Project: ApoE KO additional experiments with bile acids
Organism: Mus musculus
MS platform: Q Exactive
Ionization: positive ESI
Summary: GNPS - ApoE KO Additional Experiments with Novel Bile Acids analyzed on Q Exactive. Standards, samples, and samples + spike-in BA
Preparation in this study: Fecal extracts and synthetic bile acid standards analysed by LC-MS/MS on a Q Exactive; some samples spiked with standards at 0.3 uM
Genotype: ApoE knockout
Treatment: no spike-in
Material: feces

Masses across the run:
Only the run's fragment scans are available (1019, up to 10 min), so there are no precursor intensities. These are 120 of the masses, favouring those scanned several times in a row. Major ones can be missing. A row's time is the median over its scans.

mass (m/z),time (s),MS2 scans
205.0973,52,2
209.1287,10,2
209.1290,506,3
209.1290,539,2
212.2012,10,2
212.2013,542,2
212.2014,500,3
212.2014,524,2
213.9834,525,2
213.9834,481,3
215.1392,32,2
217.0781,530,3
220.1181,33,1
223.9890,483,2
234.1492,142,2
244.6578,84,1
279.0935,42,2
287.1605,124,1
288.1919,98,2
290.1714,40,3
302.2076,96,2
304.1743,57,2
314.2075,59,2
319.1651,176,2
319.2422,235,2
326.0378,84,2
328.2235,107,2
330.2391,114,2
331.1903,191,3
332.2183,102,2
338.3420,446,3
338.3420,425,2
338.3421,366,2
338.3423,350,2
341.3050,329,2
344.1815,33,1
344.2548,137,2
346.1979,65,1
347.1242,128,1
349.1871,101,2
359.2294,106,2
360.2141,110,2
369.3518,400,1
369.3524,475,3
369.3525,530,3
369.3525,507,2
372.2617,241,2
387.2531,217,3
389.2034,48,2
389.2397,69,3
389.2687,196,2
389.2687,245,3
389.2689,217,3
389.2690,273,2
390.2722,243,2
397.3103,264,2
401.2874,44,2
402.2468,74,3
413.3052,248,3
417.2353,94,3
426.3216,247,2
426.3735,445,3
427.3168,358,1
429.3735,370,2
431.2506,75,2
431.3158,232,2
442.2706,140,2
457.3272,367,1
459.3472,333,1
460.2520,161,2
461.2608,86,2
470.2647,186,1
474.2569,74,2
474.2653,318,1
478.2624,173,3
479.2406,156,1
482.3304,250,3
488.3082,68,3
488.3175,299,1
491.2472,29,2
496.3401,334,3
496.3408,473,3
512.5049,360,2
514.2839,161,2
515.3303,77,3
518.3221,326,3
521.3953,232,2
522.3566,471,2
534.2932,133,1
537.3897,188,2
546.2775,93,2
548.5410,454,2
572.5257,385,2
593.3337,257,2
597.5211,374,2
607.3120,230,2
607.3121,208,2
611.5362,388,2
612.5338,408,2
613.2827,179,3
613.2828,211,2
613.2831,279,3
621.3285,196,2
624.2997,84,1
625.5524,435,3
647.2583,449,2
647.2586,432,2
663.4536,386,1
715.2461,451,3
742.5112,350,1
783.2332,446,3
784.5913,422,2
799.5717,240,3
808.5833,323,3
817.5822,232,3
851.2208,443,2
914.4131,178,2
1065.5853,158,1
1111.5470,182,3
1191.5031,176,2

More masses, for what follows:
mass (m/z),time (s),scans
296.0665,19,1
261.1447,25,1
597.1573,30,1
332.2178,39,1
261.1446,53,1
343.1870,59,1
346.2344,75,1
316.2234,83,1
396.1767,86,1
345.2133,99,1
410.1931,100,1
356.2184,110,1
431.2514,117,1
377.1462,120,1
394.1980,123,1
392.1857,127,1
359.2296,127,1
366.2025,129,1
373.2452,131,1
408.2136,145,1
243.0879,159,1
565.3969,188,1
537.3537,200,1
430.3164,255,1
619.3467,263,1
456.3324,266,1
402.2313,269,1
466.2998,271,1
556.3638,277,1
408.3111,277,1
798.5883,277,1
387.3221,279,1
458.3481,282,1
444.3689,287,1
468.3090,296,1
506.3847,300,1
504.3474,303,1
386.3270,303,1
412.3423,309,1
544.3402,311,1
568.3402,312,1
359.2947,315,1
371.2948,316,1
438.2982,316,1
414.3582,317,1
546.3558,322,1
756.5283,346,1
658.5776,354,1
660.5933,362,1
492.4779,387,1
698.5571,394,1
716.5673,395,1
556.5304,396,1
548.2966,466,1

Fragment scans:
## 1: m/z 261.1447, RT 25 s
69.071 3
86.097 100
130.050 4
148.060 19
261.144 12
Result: Characteristic ions: 86.097 leucine/isoleucine immonium. Level 2: Leu-Glu | C11H20N2O5 | [M+H]+ | O=C(O)CCC(NC(=O)C(N)CC(C)C)C(=O)O Alternative with the same formula: Isoleucylglutamate (CCC(C)C(N)C(=O)NC(CCC(=O)O)C(=O)O). Class: Organic acids and derivatives > Carboxylic acids and derivatives.

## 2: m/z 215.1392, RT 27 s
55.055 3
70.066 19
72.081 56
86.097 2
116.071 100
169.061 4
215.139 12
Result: Diagnostic: 72.081 valine immonium, 70.066 pyrrolinium (proline/pyrrolidine immonium). [M+H]+ of Valylproline (C10H18N2O3); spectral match. CC(C)C(N)C(=O)N1CCCC1C(=O)O Isomers are not excluded. (Organic acids and derivatives / Carboxylic acids and derivatives)

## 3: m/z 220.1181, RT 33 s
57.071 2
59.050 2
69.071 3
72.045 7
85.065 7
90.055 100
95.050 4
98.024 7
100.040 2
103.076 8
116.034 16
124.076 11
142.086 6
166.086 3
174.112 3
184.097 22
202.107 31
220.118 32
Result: Losses: H2O (water) to 202.107. C9H17NO5, seen as [M+H]+. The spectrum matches pantothenic acid, CC(C)(CO)C(O)C(=O)NCCC(=O)O (MSI level 2). No standard was run, so an isomer is possible. Compound class: Organic oxygen compounds / Organooxygen compounds.

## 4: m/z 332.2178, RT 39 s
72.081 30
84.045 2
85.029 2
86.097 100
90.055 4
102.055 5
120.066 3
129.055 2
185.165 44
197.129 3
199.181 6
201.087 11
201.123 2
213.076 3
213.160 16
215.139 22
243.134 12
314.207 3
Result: Peaks explained: 185.165 C10H21N2O+, 86.097 C5H12N+, 72.081 C4H10N+. Tentatively Leu-Val-Thr, CC(C)CC(N)C(=O)NC(C(=O)NC(C(=O)O)C(C)O)C(C)C or a related isomer (C15H29N3O5, [M+H]+). Likely class: Polypeptides.
Possible structures for C15H29N3O5 [M+H]+ (probability):
- Leu-Val-Thr, CC(C)CC(N)C(=O)NC(C(=O)NC(C(=O)O)C(C)O)C(C)C: 9%
- Val-Leu-Thr, CC(C)CC(NC(=O)C(N)C(C)C)C(=O)NC(C(=O)O)C(C)O: 5%
- Ile-Val-Thr, CCC(C)C(N)C(=O)NC(C(=O)NC(C(=O)O)C(C)O)C(C)C: 4%
- other: 82%

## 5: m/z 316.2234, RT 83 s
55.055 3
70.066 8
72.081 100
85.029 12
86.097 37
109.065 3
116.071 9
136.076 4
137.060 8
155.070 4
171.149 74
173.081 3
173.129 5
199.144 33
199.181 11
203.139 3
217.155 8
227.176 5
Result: Peaks explained: 171.149 C9H19N2O+, 86.097 C5H12N+, 72.081 C4H10N+. Tentatively CC(C)C(N)C(=O)NC(C(=O)NC(C(=O)O)C(C)C)C(C)C or a related isomer (C15H29N3O4, [M+H]+). Likely class: Polypeptides.

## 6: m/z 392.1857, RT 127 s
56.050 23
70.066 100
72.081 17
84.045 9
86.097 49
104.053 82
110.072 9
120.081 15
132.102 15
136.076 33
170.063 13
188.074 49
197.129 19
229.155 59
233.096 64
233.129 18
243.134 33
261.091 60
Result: Fragments: 233.096 C9H17N2O3S+, 104.053 C4H10NS+, 70.066 C4H8N+. Tentatively Met-Glu-Leu, CSCCC(N)C(=O)NC(CCC(=O)O)C(=O)NC(CC(C)C)C(=O)O or a related isomer (C16H29N3O6S, [M+H]+).
Possible structures for C16H29N3O6S [M+H]+ (probability):
- Met-Glu-Leu, CSCCC(N)C(=O)NC(CCC(=O)O)C(=O)NC(CC(C)C)C(=O)O: 8%
- Met-Glu-Ile, CCC(C)C(NC(=O)C(CCC(=O)O)NC(=O)C(N)CCSC)C(=O)O: 6%
- other: 86%

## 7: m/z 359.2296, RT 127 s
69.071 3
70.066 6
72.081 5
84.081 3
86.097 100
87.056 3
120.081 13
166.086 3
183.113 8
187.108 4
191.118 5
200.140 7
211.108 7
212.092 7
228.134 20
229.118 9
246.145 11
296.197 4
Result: Fragment formulas: 246.145 C10H20N3O4+, 228.134 C10H18N3O3+, 120.081 C8H10N+, 86.097 C5H12N+. Tentatively Leu-Asn-Ile, CCC(C)C(NC(=O)C(CC(N)=O)NC(=O)C(N)CC(C)C)C(=O)O or a related isomer (C16H30N4O5, [M+H]+).
Possible structures for C16H30N4O5 [M+H]+ (probability):
- Leu-Asn-Ile, CCC(C)C(NC(=O)C(CC(N)=O)NC(=O)C(N)CC(C)C)C(=O)O: 17%
- Ile-Asn-Ile, CCC(C)C(N)C(=O)NC(CC(N)=O)C(=O)NC(C(=O)O)C(C)CC: 12%
- Ile-Asn-Leu, CCC(C)C(N)C(=O)NC(CC(N)=O)C(=O)NC(CC(C)C)C(=O)O: 7%
- Leu-Asn-Leu, CC(C)CC(N)C(=O)NC(CC(N)=O)C(=O)NC(CC(C)C)C(=O)O: 6%
- other: 58%

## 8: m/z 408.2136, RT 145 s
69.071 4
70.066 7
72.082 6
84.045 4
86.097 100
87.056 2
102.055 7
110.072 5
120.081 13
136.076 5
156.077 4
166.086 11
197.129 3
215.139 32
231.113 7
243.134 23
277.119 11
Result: Assigned ions: 243.134 C11H19N2O4+, 215.139 C10H19N2O3+, 120.081 C8H10N+, 86.097 C5H12N+. Tentatively Ile-Glu-Phe, CCC(C)C(N)C(=O)NC(CCC(=O)O)C(=O)NC(Cc1ccccc1)C(=O)O or a related isomer (C20H29N3O6, [M+H]+).
Possible structures for C20H29N3O6 [M+H]+ (probability):
- Ile-Glu-Phe, CCC(C)C(N)C(=O)NC(CCC(=O)O)C(=O)NC(Cc1ccccc1)C(=O)O: 34%
- Leu-Glu-Phe, CC(C)CC(N)C(=O)NC(CCC(=O)O)C(=O)NC(Cc1ccccc1)C(=O)O: 9%
- Glu-Ile-Phe, CCC(C)C(NC(=O)C(N)CCC(=O)O)C(=O)NC(Cc1ccccc1)C(=O)O: 4%
- other: 53%

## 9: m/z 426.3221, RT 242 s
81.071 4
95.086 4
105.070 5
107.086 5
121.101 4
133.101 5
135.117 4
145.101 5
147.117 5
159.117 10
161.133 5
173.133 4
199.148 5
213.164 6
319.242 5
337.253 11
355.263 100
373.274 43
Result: Fragments: 373.274 C24H37O3+, 355.263 C24H35O2+. [M+NH4]+ of C24H40O5, probably Muricholic acid, CC(CCC(=O)O)C1CCC2C3C(O)C(O)C4CC(O)CCC4(C)C3CCC12C. Likely class: Steroids and steroid derivatives.
Possible structures for C24H40O5 [M+NH4]+ (probability):
- Muricholic acid, CC(CCC(=O)O)C1CCC2C3C(O)C(O)C4CC(O)CCC4(C)C3CCC12C: 72%
- CC(CCC(=O)O)C1CCC2C3C(O)CC4CC(O)CCC4(C)C3C(O)CC12C: 5%
- other: 23%

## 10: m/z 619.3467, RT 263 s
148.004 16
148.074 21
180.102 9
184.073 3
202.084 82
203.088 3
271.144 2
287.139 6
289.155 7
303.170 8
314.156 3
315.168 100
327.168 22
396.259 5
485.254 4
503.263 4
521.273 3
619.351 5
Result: Fragment formulas: 202.084 C10H13NNaO2+, 180.102 C10H14NO2+, 148.074 C7H11NNaO+. [M+Na]+ of C33H48N4O6, probably Stercobilinogen, CCC1C(=O)NC(Cc2[nH]c(Cc3[nH]c(CC4NC(=O)C(C)C4CC)c(C)c3CCC(=O)O)c(CCC(=O)O)c2C)C1C.
Possible structures for C33H48N4O6 [M+Na]+ (probability):
- Stercobilinogen, CCC1C(=O)NC(Cc2[nH]c(Cc3[nH]c(CC4NC(=O)C(C)C4CC)c(C)c3CCC(=O)O)c(CCC(=O)O)c2C)C1C: 75%
- other: 25%

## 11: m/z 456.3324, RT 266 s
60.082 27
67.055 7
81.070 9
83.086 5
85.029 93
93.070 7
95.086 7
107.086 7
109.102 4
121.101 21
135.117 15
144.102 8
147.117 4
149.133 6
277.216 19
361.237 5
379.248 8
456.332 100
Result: Fragment formulas: 277.216 C18H29O2+, 135.117 C10H15+, 121.101 C9H13+, 85.029 C4H5O2+, 81.070 C6H9+, 60.082 C3H10N+. acylcarnitine; CAR 18:2;O2; C25H45NO6; [M+H]+.

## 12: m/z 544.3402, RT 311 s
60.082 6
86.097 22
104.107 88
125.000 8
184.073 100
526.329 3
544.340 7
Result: Assigned product ions: 184.073 C5H15NO4P+, 104.107 C5H14NO+. lysophosphatidylcholine; LPC 20:4; C28H50NO7P; [M+H]+. The chain is known only by its carbons and double bonds.

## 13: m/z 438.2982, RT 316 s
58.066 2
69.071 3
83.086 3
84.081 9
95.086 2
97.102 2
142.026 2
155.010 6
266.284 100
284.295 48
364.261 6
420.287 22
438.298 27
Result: Fragments: 420.287 C21H43NO5P+, 284.295 C18H38NO+, 266.284 C18H36N+, 84.081 C5H10N+. C21H44NO6P, seen as [M+H]+: LPE O-16:1. Double-bond position and branching are not determined. Belongs to ether lysophosphatidylethanolamine.

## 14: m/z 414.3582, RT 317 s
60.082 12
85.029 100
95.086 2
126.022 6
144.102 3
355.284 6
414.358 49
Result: Assigned product ions: 85.029 C4H5O2+, 60.082 C3H10N+. acylcarnitine; CAR 17:0; C24H47NO4; [M+H]+.

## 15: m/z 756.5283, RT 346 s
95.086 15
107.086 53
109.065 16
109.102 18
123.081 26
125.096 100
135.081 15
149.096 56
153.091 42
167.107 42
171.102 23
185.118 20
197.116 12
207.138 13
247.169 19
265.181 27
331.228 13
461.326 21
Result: Assigned ions: 265.181 C16H25O3+, 167.107 C10H15O2+, 153.091 C9H13O2+, 149.096 C10H13O+, 125.096 C8H13O+, 107.086 C8H11+. Tentatively COCC1(O)OC(C2CC(C)C(C3(C)CCC(C4(C)CC(C)C5(OC(CC6CCC(C)C(C(C)C(=O)O)O6)CC(OC)C5C)O4)O3)O2)C(C)CC1C or a related isomer (C41H70O11, [M+NH4]+).

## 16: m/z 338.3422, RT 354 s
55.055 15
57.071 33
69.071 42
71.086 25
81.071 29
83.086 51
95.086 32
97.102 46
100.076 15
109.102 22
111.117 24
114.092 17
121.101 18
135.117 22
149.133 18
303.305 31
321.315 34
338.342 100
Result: Fragment formulas: 97.102 C7H13+, 83.086 C6H11+. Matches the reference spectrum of FA 22:1 amide: C22H43NO, ion [M+H]+. The chain is known only by its carbons and double bonds. Belongs to fatty acid amide.

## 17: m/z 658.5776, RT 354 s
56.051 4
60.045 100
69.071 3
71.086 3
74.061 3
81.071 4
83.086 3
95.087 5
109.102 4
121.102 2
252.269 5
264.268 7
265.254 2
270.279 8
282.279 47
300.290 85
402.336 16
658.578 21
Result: Assigned ions: 402.336 C26H44NO2+, 300.290 C18H38NO2+, 282.279 C18H36NO+, 270.279 C17H36NO+, 264.268 C18H34N+, 60.045 C2H6NO+. A weak lead: Cer 42:5;O3, C42H75NO4, [M+H]+.

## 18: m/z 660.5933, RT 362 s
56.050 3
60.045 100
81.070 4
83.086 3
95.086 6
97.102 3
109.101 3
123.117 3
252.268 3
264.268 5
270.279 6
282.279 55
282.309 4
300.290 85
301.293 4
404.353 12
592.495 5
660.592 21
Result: Assigned ions: 300.290 C18H38NO2+, 282.279 C18H36NO+, 60.045 C2H6NO+. Probably Cer 42:4;O3, C42H77NO4, as [M+H]+.

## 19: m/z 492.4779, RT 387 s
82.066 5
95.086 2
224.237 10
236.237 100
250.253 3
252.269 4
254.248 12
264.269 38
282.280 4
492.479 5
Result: Lipid: Cer 32:1;O2 (C32H63NO3, [M+H-H2O]+). Sum composition; the individual chains are not resolved.

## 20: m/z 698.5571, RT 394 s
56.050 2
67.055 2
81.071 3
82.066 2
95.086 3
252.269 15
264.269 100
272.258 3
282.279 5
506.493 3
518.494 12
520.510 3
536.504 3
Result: Assigned product ions: 518.494 C34H64NO2+, 282.279 C18H36NO+, 264.269 C18H34N+, 252.269 C17H34N+. [M+H]+ of HexCer 18:1;O2/16:1, C40H75NO8 (rule-based lipid annotation). Double-bond positions are not determined.

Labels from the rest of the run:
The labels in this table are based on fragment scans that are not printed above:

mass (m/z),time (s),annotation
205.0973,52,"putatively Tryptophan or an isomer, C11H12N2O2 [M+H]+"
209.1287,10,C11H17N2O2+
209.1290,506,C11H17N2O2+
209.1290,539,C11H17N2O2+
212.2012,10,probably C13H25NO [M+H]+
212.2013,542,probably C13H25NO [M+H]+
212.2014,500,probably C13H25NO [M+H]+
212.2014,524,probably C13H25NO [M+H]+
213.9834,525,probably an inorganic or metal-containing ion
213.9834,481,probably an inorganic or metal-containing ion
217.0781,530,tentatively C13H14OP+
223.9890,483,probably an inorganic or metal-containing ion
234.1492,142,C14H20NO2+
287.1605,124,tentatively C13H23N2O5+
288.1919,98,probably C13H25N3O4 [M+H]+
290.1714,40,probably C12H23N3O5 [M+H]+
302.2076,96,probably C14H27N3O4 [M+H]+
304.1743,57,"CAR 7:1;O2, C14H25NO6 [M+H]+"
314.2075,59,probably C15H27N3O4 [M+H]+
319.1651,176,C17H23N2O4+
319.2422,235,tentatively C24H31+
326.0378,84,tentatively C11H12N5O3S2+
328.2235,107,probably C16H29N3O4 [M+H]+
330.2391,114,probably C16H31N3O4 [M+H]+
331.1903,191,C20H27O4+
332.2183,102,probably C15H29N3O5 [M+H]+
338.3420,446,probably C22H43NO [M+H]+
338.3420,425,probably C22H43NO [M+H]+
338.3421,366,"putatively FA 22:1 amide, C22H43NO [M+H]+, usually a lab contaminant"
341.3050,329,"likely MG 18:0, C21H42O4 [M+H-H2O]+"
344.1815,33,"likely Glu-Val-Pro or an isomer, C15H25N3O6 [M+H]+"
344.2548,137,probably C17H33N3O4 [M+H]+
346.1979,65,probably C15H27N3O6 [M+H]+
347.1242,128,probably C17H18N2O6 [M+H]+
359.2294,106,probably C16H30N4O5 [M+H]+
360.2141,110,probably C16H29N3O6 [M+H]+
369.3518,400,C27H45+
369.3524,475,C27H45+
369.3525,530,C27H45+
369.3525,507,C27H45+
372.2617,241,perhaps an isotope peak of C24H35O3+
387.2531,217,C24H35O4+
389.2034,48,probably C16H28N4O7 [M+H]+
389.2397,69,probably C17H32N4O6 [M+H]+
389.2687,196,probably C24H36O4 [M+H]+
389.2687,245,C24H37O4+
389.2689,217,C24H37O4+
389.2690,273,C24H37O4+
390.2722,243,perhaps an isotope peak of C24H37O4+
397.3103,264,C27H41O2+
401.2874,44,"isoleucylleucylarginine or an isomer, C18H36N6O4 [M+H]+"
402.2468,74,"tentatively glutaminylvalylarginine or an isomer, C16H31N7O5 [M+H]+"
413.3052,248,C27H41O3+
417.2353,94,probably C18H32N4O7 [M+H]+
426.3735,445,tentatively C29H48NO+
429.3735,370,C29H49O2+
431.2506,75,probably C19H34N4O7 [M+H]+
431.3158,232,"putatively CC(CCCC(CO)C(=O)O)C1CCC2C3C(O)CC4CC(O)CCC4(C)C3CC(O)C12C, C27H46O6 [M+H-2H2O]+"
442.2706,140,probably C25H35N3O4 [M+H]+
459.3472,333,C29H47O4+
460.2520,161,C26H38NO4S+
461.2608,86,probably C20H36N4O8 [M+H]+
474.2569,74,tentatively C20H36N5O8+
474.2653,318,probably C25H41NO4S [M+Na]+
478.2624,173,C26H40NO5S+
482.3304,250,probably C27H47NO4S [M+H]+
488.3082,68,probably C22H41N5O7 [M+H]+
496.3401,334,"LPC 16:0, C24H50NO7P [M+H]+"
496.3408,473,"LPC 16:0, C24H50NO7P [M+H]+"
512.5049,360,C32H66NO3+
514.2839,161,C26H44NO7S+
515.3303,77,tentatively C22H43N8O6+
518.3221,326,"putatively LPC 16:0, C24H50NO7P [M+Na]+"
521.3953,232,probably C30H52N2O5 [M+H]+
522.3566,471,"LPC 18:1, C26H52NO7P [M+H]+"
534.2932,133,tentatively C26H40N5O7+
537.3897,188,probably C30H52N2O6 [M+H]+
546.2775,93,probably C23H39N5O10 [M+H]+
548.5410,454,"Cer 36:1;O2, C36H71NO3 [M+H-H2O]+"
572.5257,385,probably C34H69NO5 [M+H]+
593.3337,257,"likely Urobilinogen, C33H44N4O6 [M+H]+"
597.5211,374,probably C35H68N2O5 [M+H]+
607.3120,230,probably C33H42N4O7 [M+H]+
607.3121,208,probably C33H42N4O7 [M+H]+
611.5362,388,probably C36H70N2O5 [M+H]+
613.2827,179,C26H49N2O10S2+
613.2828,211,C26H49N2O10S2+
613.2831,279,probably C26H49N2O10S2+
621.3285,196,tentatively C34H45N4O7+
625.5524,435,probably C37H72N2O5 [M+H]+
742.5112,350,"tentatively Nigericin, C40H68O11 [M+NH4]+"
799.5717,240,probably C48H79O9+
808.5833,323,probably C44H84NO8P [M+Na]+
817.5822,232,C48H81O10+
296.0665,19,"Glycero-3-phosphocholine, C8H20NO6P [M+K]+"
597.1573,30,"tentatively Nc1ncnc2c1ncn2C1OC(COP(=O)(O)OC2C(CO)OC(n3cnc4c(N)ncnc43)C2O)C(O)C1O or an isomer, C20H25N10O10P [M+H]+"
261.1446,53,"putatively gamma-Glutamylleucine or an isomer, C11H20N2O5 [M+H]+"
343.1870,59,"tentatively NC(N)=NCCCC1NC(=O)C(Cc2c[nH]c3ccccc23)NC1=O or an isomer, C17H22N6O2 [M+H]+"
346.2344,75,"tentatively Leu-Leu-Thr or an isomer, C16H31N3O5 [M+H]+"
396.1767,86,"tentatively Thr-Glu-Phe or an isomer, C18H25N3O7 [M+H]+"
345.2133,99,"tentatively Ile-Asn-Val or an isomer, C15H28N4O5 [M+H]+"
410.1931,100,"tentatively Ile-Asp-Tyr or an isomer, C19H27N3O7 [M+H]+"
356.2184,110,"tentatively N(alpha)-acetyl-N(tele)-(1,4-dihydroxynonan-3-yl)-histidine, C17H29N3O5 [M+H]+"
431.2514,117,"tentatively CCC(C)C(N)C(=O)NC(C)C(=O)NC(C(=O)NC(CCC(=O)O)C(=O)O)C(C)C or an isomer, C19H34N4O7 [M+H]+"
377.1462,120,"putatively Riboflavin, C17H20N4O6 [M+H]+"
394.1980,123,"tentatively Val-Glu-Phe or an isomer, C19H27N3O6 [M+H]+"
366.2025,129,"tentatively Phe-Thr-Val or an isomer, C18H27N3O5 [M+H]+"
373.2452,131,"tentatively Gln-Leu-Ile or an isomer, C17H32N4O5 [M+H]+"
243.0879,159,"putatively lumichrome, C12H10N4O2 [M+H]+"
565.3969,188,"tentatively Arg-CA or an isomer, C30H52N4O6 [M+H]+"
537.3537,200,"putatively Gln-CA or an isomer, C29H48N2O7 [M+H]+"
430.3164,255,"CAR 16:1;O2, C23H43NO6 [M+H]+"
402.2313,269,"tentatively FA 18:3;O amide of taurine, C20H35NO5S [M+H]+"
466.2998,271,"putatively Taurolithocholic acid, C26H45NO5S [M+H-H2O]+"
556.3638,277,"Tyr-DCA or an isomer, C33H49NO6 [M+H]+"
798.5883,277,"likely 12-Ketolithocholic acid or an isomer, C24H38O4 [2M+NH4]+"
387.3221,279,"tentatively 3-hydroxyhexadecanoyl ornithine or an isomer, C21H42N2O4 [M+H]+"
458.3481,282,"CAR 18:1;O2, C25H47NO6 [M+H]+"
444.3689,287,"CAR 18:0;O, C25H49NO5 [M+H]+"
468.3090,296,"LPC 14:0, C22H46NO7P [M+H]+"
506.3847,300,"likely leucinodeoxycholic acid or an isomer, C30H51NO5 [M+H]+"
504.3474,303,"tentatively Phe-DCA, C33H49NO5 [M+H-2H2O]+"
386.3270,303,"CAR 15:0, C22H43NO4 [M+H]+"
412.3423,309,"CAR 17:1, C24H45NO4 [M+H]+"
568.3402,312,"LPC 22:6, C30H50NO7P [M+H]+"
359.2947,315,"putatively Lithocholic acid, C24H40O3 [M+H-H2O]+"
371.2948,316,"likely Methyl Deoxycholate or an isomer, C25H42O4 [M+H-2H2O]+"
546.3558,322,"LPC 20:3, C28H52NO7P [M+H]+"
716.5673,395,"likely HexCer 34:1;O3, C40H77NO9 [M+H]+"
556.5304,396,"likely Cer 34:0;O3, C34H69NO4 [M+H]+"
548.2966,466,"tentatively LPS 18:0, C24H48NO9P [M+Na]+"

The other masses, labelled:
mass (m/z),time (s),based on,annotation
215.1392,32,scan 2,"putatively Valylproline, C10H18N2O3 [M+H]+"
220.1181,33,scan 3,"putatively pantothenic acid, C9H17NO5 [M+H]+"
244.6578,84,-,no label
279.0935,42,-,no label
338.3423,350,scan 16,"putatively FA 22:1 amide, C22H43NO [M+H]+, usually a lab contaminant"
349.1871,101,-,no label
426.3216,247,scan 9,"likely Muricholic acid, C24H40O5 [M+NH4]+"
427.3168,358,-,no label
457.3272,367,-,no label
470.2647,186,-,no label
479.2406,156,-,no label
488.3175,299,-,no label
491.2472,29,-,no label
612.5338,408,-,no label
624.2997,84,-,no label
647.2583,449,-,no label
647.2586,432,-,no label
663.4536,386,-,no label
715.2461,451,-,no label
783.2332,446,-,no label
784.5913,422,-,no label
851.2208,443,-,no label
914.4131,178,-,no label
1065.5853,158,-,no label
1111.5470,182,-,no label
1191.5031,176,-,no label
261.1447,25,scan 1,"putatively Leu-Glu or an isomer, C11H20N2O5 [M+H]+"
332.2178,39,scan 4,"tentatively Leu-Val-Thr or an isomer, C15H29N3O5 [M+H]+"
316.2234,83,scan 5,"tentatively CC(C)C(N)C(=O)NC(C(=O)NC(C(=O)O)C(C)C)C(C)C or an isomer, C15H29N3O4 [M+H]+"
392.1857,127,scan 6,"tentatively Met-Glu-Leu or an isomer, C16H29N3O6S [M+H]+"
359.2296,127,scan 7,"tentatively Leu-Asn-Ile or an isomer, C16H30N4O5 [M+H]+"
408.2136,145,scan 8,"tentatively Ile-Glu-Phe or an isomer, C20H29N3O6 [M+H]+"
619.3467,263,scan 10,"likely Stercobilinogen, C33H48N4O6 [M+Na]+"
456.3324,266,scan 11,"CAR 18:2;O2, C25H45NO6 [M+H]+"
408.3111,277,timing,probably [M+NH4]+ of the molecule that gives 798.5883 (likely 12-Ketolithocholic acid or an isomer)
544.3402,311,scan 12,"LPC 20:4, C28H50NO7P [M+H]+"
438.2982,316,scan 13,"putatively LPE O-16:1, C21H44NO6P [M+H]+"
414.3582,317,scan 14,"CAR 17:0, C24H47NO4 [M+H]+"
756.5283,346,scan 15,"tentatively COCC1(O)OC(C2CC(C)C(C3(C)CCC(C4(C)CC(C)C5(OC(CC6CCC(C)C(C(C)C(=O)O)O6)CC(OC)C5C)O4)O3)O2)C(C)CC1C or an isomer, C41H70O11 [M+NH4]+"
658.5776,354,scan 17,"tentatively Cer 42:5;O3, C42H75NO4 [M+H]+"
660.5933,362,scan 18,"likely Cer 42:4;O3, C42H77NO4 [M+H]+"
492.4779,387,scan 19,"Cer 32:1;O2, C32H63NO3 [M+H-H2O]+"
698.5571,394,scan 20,"HexCer 18:1;O2/16:1, C40H75NO8 [M+H]+"

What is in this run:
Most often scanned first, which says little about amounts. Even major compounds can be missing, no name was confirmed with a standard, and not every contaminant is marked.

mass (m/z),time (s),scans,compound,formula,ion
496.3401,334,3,LPC 16:0,C24H50NO7P,[M+H]+
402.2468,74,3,tentatively glutaminylvalylarginine or an isomer,C16H31N7O5,[M+H]+
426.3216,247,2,likely Muricholic acid,C24H40O5,[M+NH4]+
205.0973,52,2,putatively Tryptophan or an isomer,C11H12N2O2,[M+H]+
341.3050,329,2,likely MG 18:0,C21H42O4,[M+H-H2O]+
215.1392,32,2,putatively Valylproline,C10H18N2O3,[M+H]+
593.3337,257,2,likely Urobilinogen,C33H44N4O6,[M+H]+
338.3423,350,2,"putatively FA 22:1 amide, usually a lab contaminant",C22H43NO,[M+H]+
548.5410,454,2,Cer 36:1;O2,C36H71NO3,[M+H-H2O]+
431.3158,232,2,putatively CC(CCCC(CO)C(=O)O)C1CCC2C3C(O)CC4CC(O)CCC4(C)C3CC(O)C12C,C27H46O6,[M+H-2H2O]+
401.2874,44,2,isoleucylleucylarginine or an isomer,C18H36N6O4,[M+H]+
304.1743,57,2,CAR 7:1;O2,C14H25NO6,[M+H]+
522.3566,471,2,LPC 18:1,C26H52NO7P,[M+H]+
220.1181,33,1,putatively pantothenic acid,C9H17NO5,[M+H]+
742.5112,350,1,tentatively Nigericin,C40H68O11,[M+NH4]+
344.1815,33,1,likely Glu-Val-Pro or an isomer,C15H25N3O6,[M+H]+
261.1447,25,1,putatively Leu-Glu or an isomer,C11H20N2O5,[M+H]+
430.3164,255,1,CAR 16:1;O2,C23H43NO6,[M+H]+
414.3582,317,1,CAR 17:0,C24H47NO4,[M+H]+
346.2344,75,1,tentatively Leu-Leu-Thr or an isomer,C16H31N3O5,[M+H]+
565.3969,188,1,tentatively Arg-CA or an isomer,C30H52N4O6,[M+H]+
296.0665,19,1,Glycero-3-phosphocholine,C8H20NO6P,[M+K]+
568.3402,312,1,LPC 22:6,C30H50NO7P,[M+H]+
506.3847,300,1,likely leucinodeoxycholic acid or an isomer,C30H51NO5,[M+H]+
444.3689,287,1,CAR 18:0;O,C25H49NO5,[M+H]+
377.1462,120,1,putatively Riboflavin,C17H20N4O6,[M+H]+
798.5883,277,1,likely 12-Ketolithocholic acid or an isomer,C24H38O4,[2M+NH4]+
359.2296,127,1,tentatively Leu-Asn-Ile or an isomer,C16H30N4O5,[M+H]+
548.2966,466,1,tentatively LPS 18:0,C24H48NO9P,[M+Na]+
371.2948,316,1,likely Methyl Deoxycholate or an isomer,C25H42O4,[M+H-2H2O]+
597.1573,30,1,tentatively Nc1ncnc2c1ncn2C1OC(COP(=O)(O)OC2C(CO)OC(n3cnc4c(N)ncnc43)C2O)C(O)C1O or an isomer,C20H25N10O10P,[M+H]+
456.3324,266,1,CAR 18:2;O2,C25H45NO6,[M+H]+
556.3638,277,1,Tyr-DCA or an isomer,C33H49NO6,[M+H]+
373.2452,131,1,tentatively Gln-Leu-Ile or an isomer,C17H32N4O5,[M+H]+
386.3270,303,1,CAR 15:0,C22H43NO4,[M+H]+
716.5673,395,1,likely HexCer 34:1;O3,C40H77NO9,[M+H]+
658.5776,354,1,tentatively Cer 42:5;O3,C42H75NO4,[M+H]+
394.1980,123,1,tentatively Val-Glu-Phe or an isomer,C19H27N3O6,[M+H]+
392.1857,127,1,tentatively Met-Glu-Leu or an isomer,C16H29N3O6S,[M+H]+
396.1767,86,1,tentatively Thr-Glu-Phe or an isomer,C18H25N3O7,[M+H]+
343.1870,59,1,tentatively NC(N)=NCCCC1NC(=O)C(Cc2c[nH]c3ccccc23)NC1=O or an isomer,C17H22N6O2,[M+H]+
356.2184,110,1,"tentatively N(alpha)-acetyl-N(tele)-(1,4-dihydroxynonan-3-yl)-histidine",C17H29N3O5,[M+H]+
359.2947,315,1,putatively Lithocholic acid,C24H40O3,[M+H-H2O]+
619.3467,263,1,likely Stercobilinogen,C33H48N4O6,[M+Na]+
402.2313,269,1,tentatively FA 18:3;O amide of taurine,C20H35NO5S,[M+H]+
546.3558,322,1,LPC 20:3,C28H52NO7P,[M+H]+
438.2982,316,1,putatively LPE O-16:1,C21H44NO6P,[M+H]+
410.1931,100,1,tentatively Ile-Asp-Tyr or an isomer,C19H27N3O7,[M+H]+
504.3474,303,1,tentatively Phe-DCA,C33H49NO5,[M+H-2H2O]+
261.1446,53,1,putatively gamma-Glutamylleucine or an isomer,C11H20N2O5,[M+H]+
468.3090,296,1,LPC 14:0,C22H46NO7P,[M+H]+
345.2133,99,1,tentatively Ile-Asn-Val or an isomer,C15H28N4O5,[M+H]+
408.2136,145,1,tentatively Ile-Glu-Phe or an isomer,C20H29N3O6,[M+H]+
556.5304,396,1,likely Cer 34:0;O3,C34H69NO4,[M+H]+
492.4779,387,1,Cer 32:1;O2,C32H63NO3,[M+H-H2O]+
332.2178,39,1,tentatively Leu-Val-Thr or an isomer,C15H29N3O5,[M+H]+
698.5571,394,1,HexCer 18:1;O2/16:1,C40H75NO8,[M+H]+
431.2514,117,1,tentatively CCC(C)C(N)C(=O)NC(C)C(=O)NC(C(=O)NC(CCC(=O)O)C(=O)O)C(C)C or an isomer,C19H34N4O7,[M+H]+
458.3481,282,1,CAR 18:1;O2,C25H47NO6,[M+H]+
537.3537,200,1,putatively Gln-CA or an isomer,C29H48N2O7,[M+H]+
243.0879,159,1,putatively lumichrome,C12H10N4O2,[M+H]+
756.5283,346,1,tentatively COCC1(O)OC(C2CC(C)C(C3(C)CCC(C4(C)CC(C)C5(OC(CC6CCC(C)C(C(C)C(=O)O)O6)CC(OC)C5C)O4)O3)O2)C(C)CC1C or an isomer,C41H70O11,[M+NH4]+
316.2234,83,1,tentatively CC(C)C(N)C(=O)NC(C(=O)NC(C(=O)O)C(C)C)C(C)C or an isomer,C15H29N3O4,[M+H]+
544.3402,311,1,LPC 20:4,C28H50NO7P,[M+H]+
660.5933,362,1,likely Cer 42:4;O3,C42H77NO4,[M+H]+
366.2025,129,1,tentatively Phe-Thr-Val or an isomer,C18H27N3O5,[M+H]+
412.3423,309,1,CAR 17:1,C24H45NO4,[M+H]+
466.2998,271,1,putatively Taurolithocholic acid,C26H45NO5S,[M+H-H2O]+
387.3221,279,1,tentatively 3-hydroxyhexadecanoyl ornithine or an isomer,C21H42N2O4,[M+H]+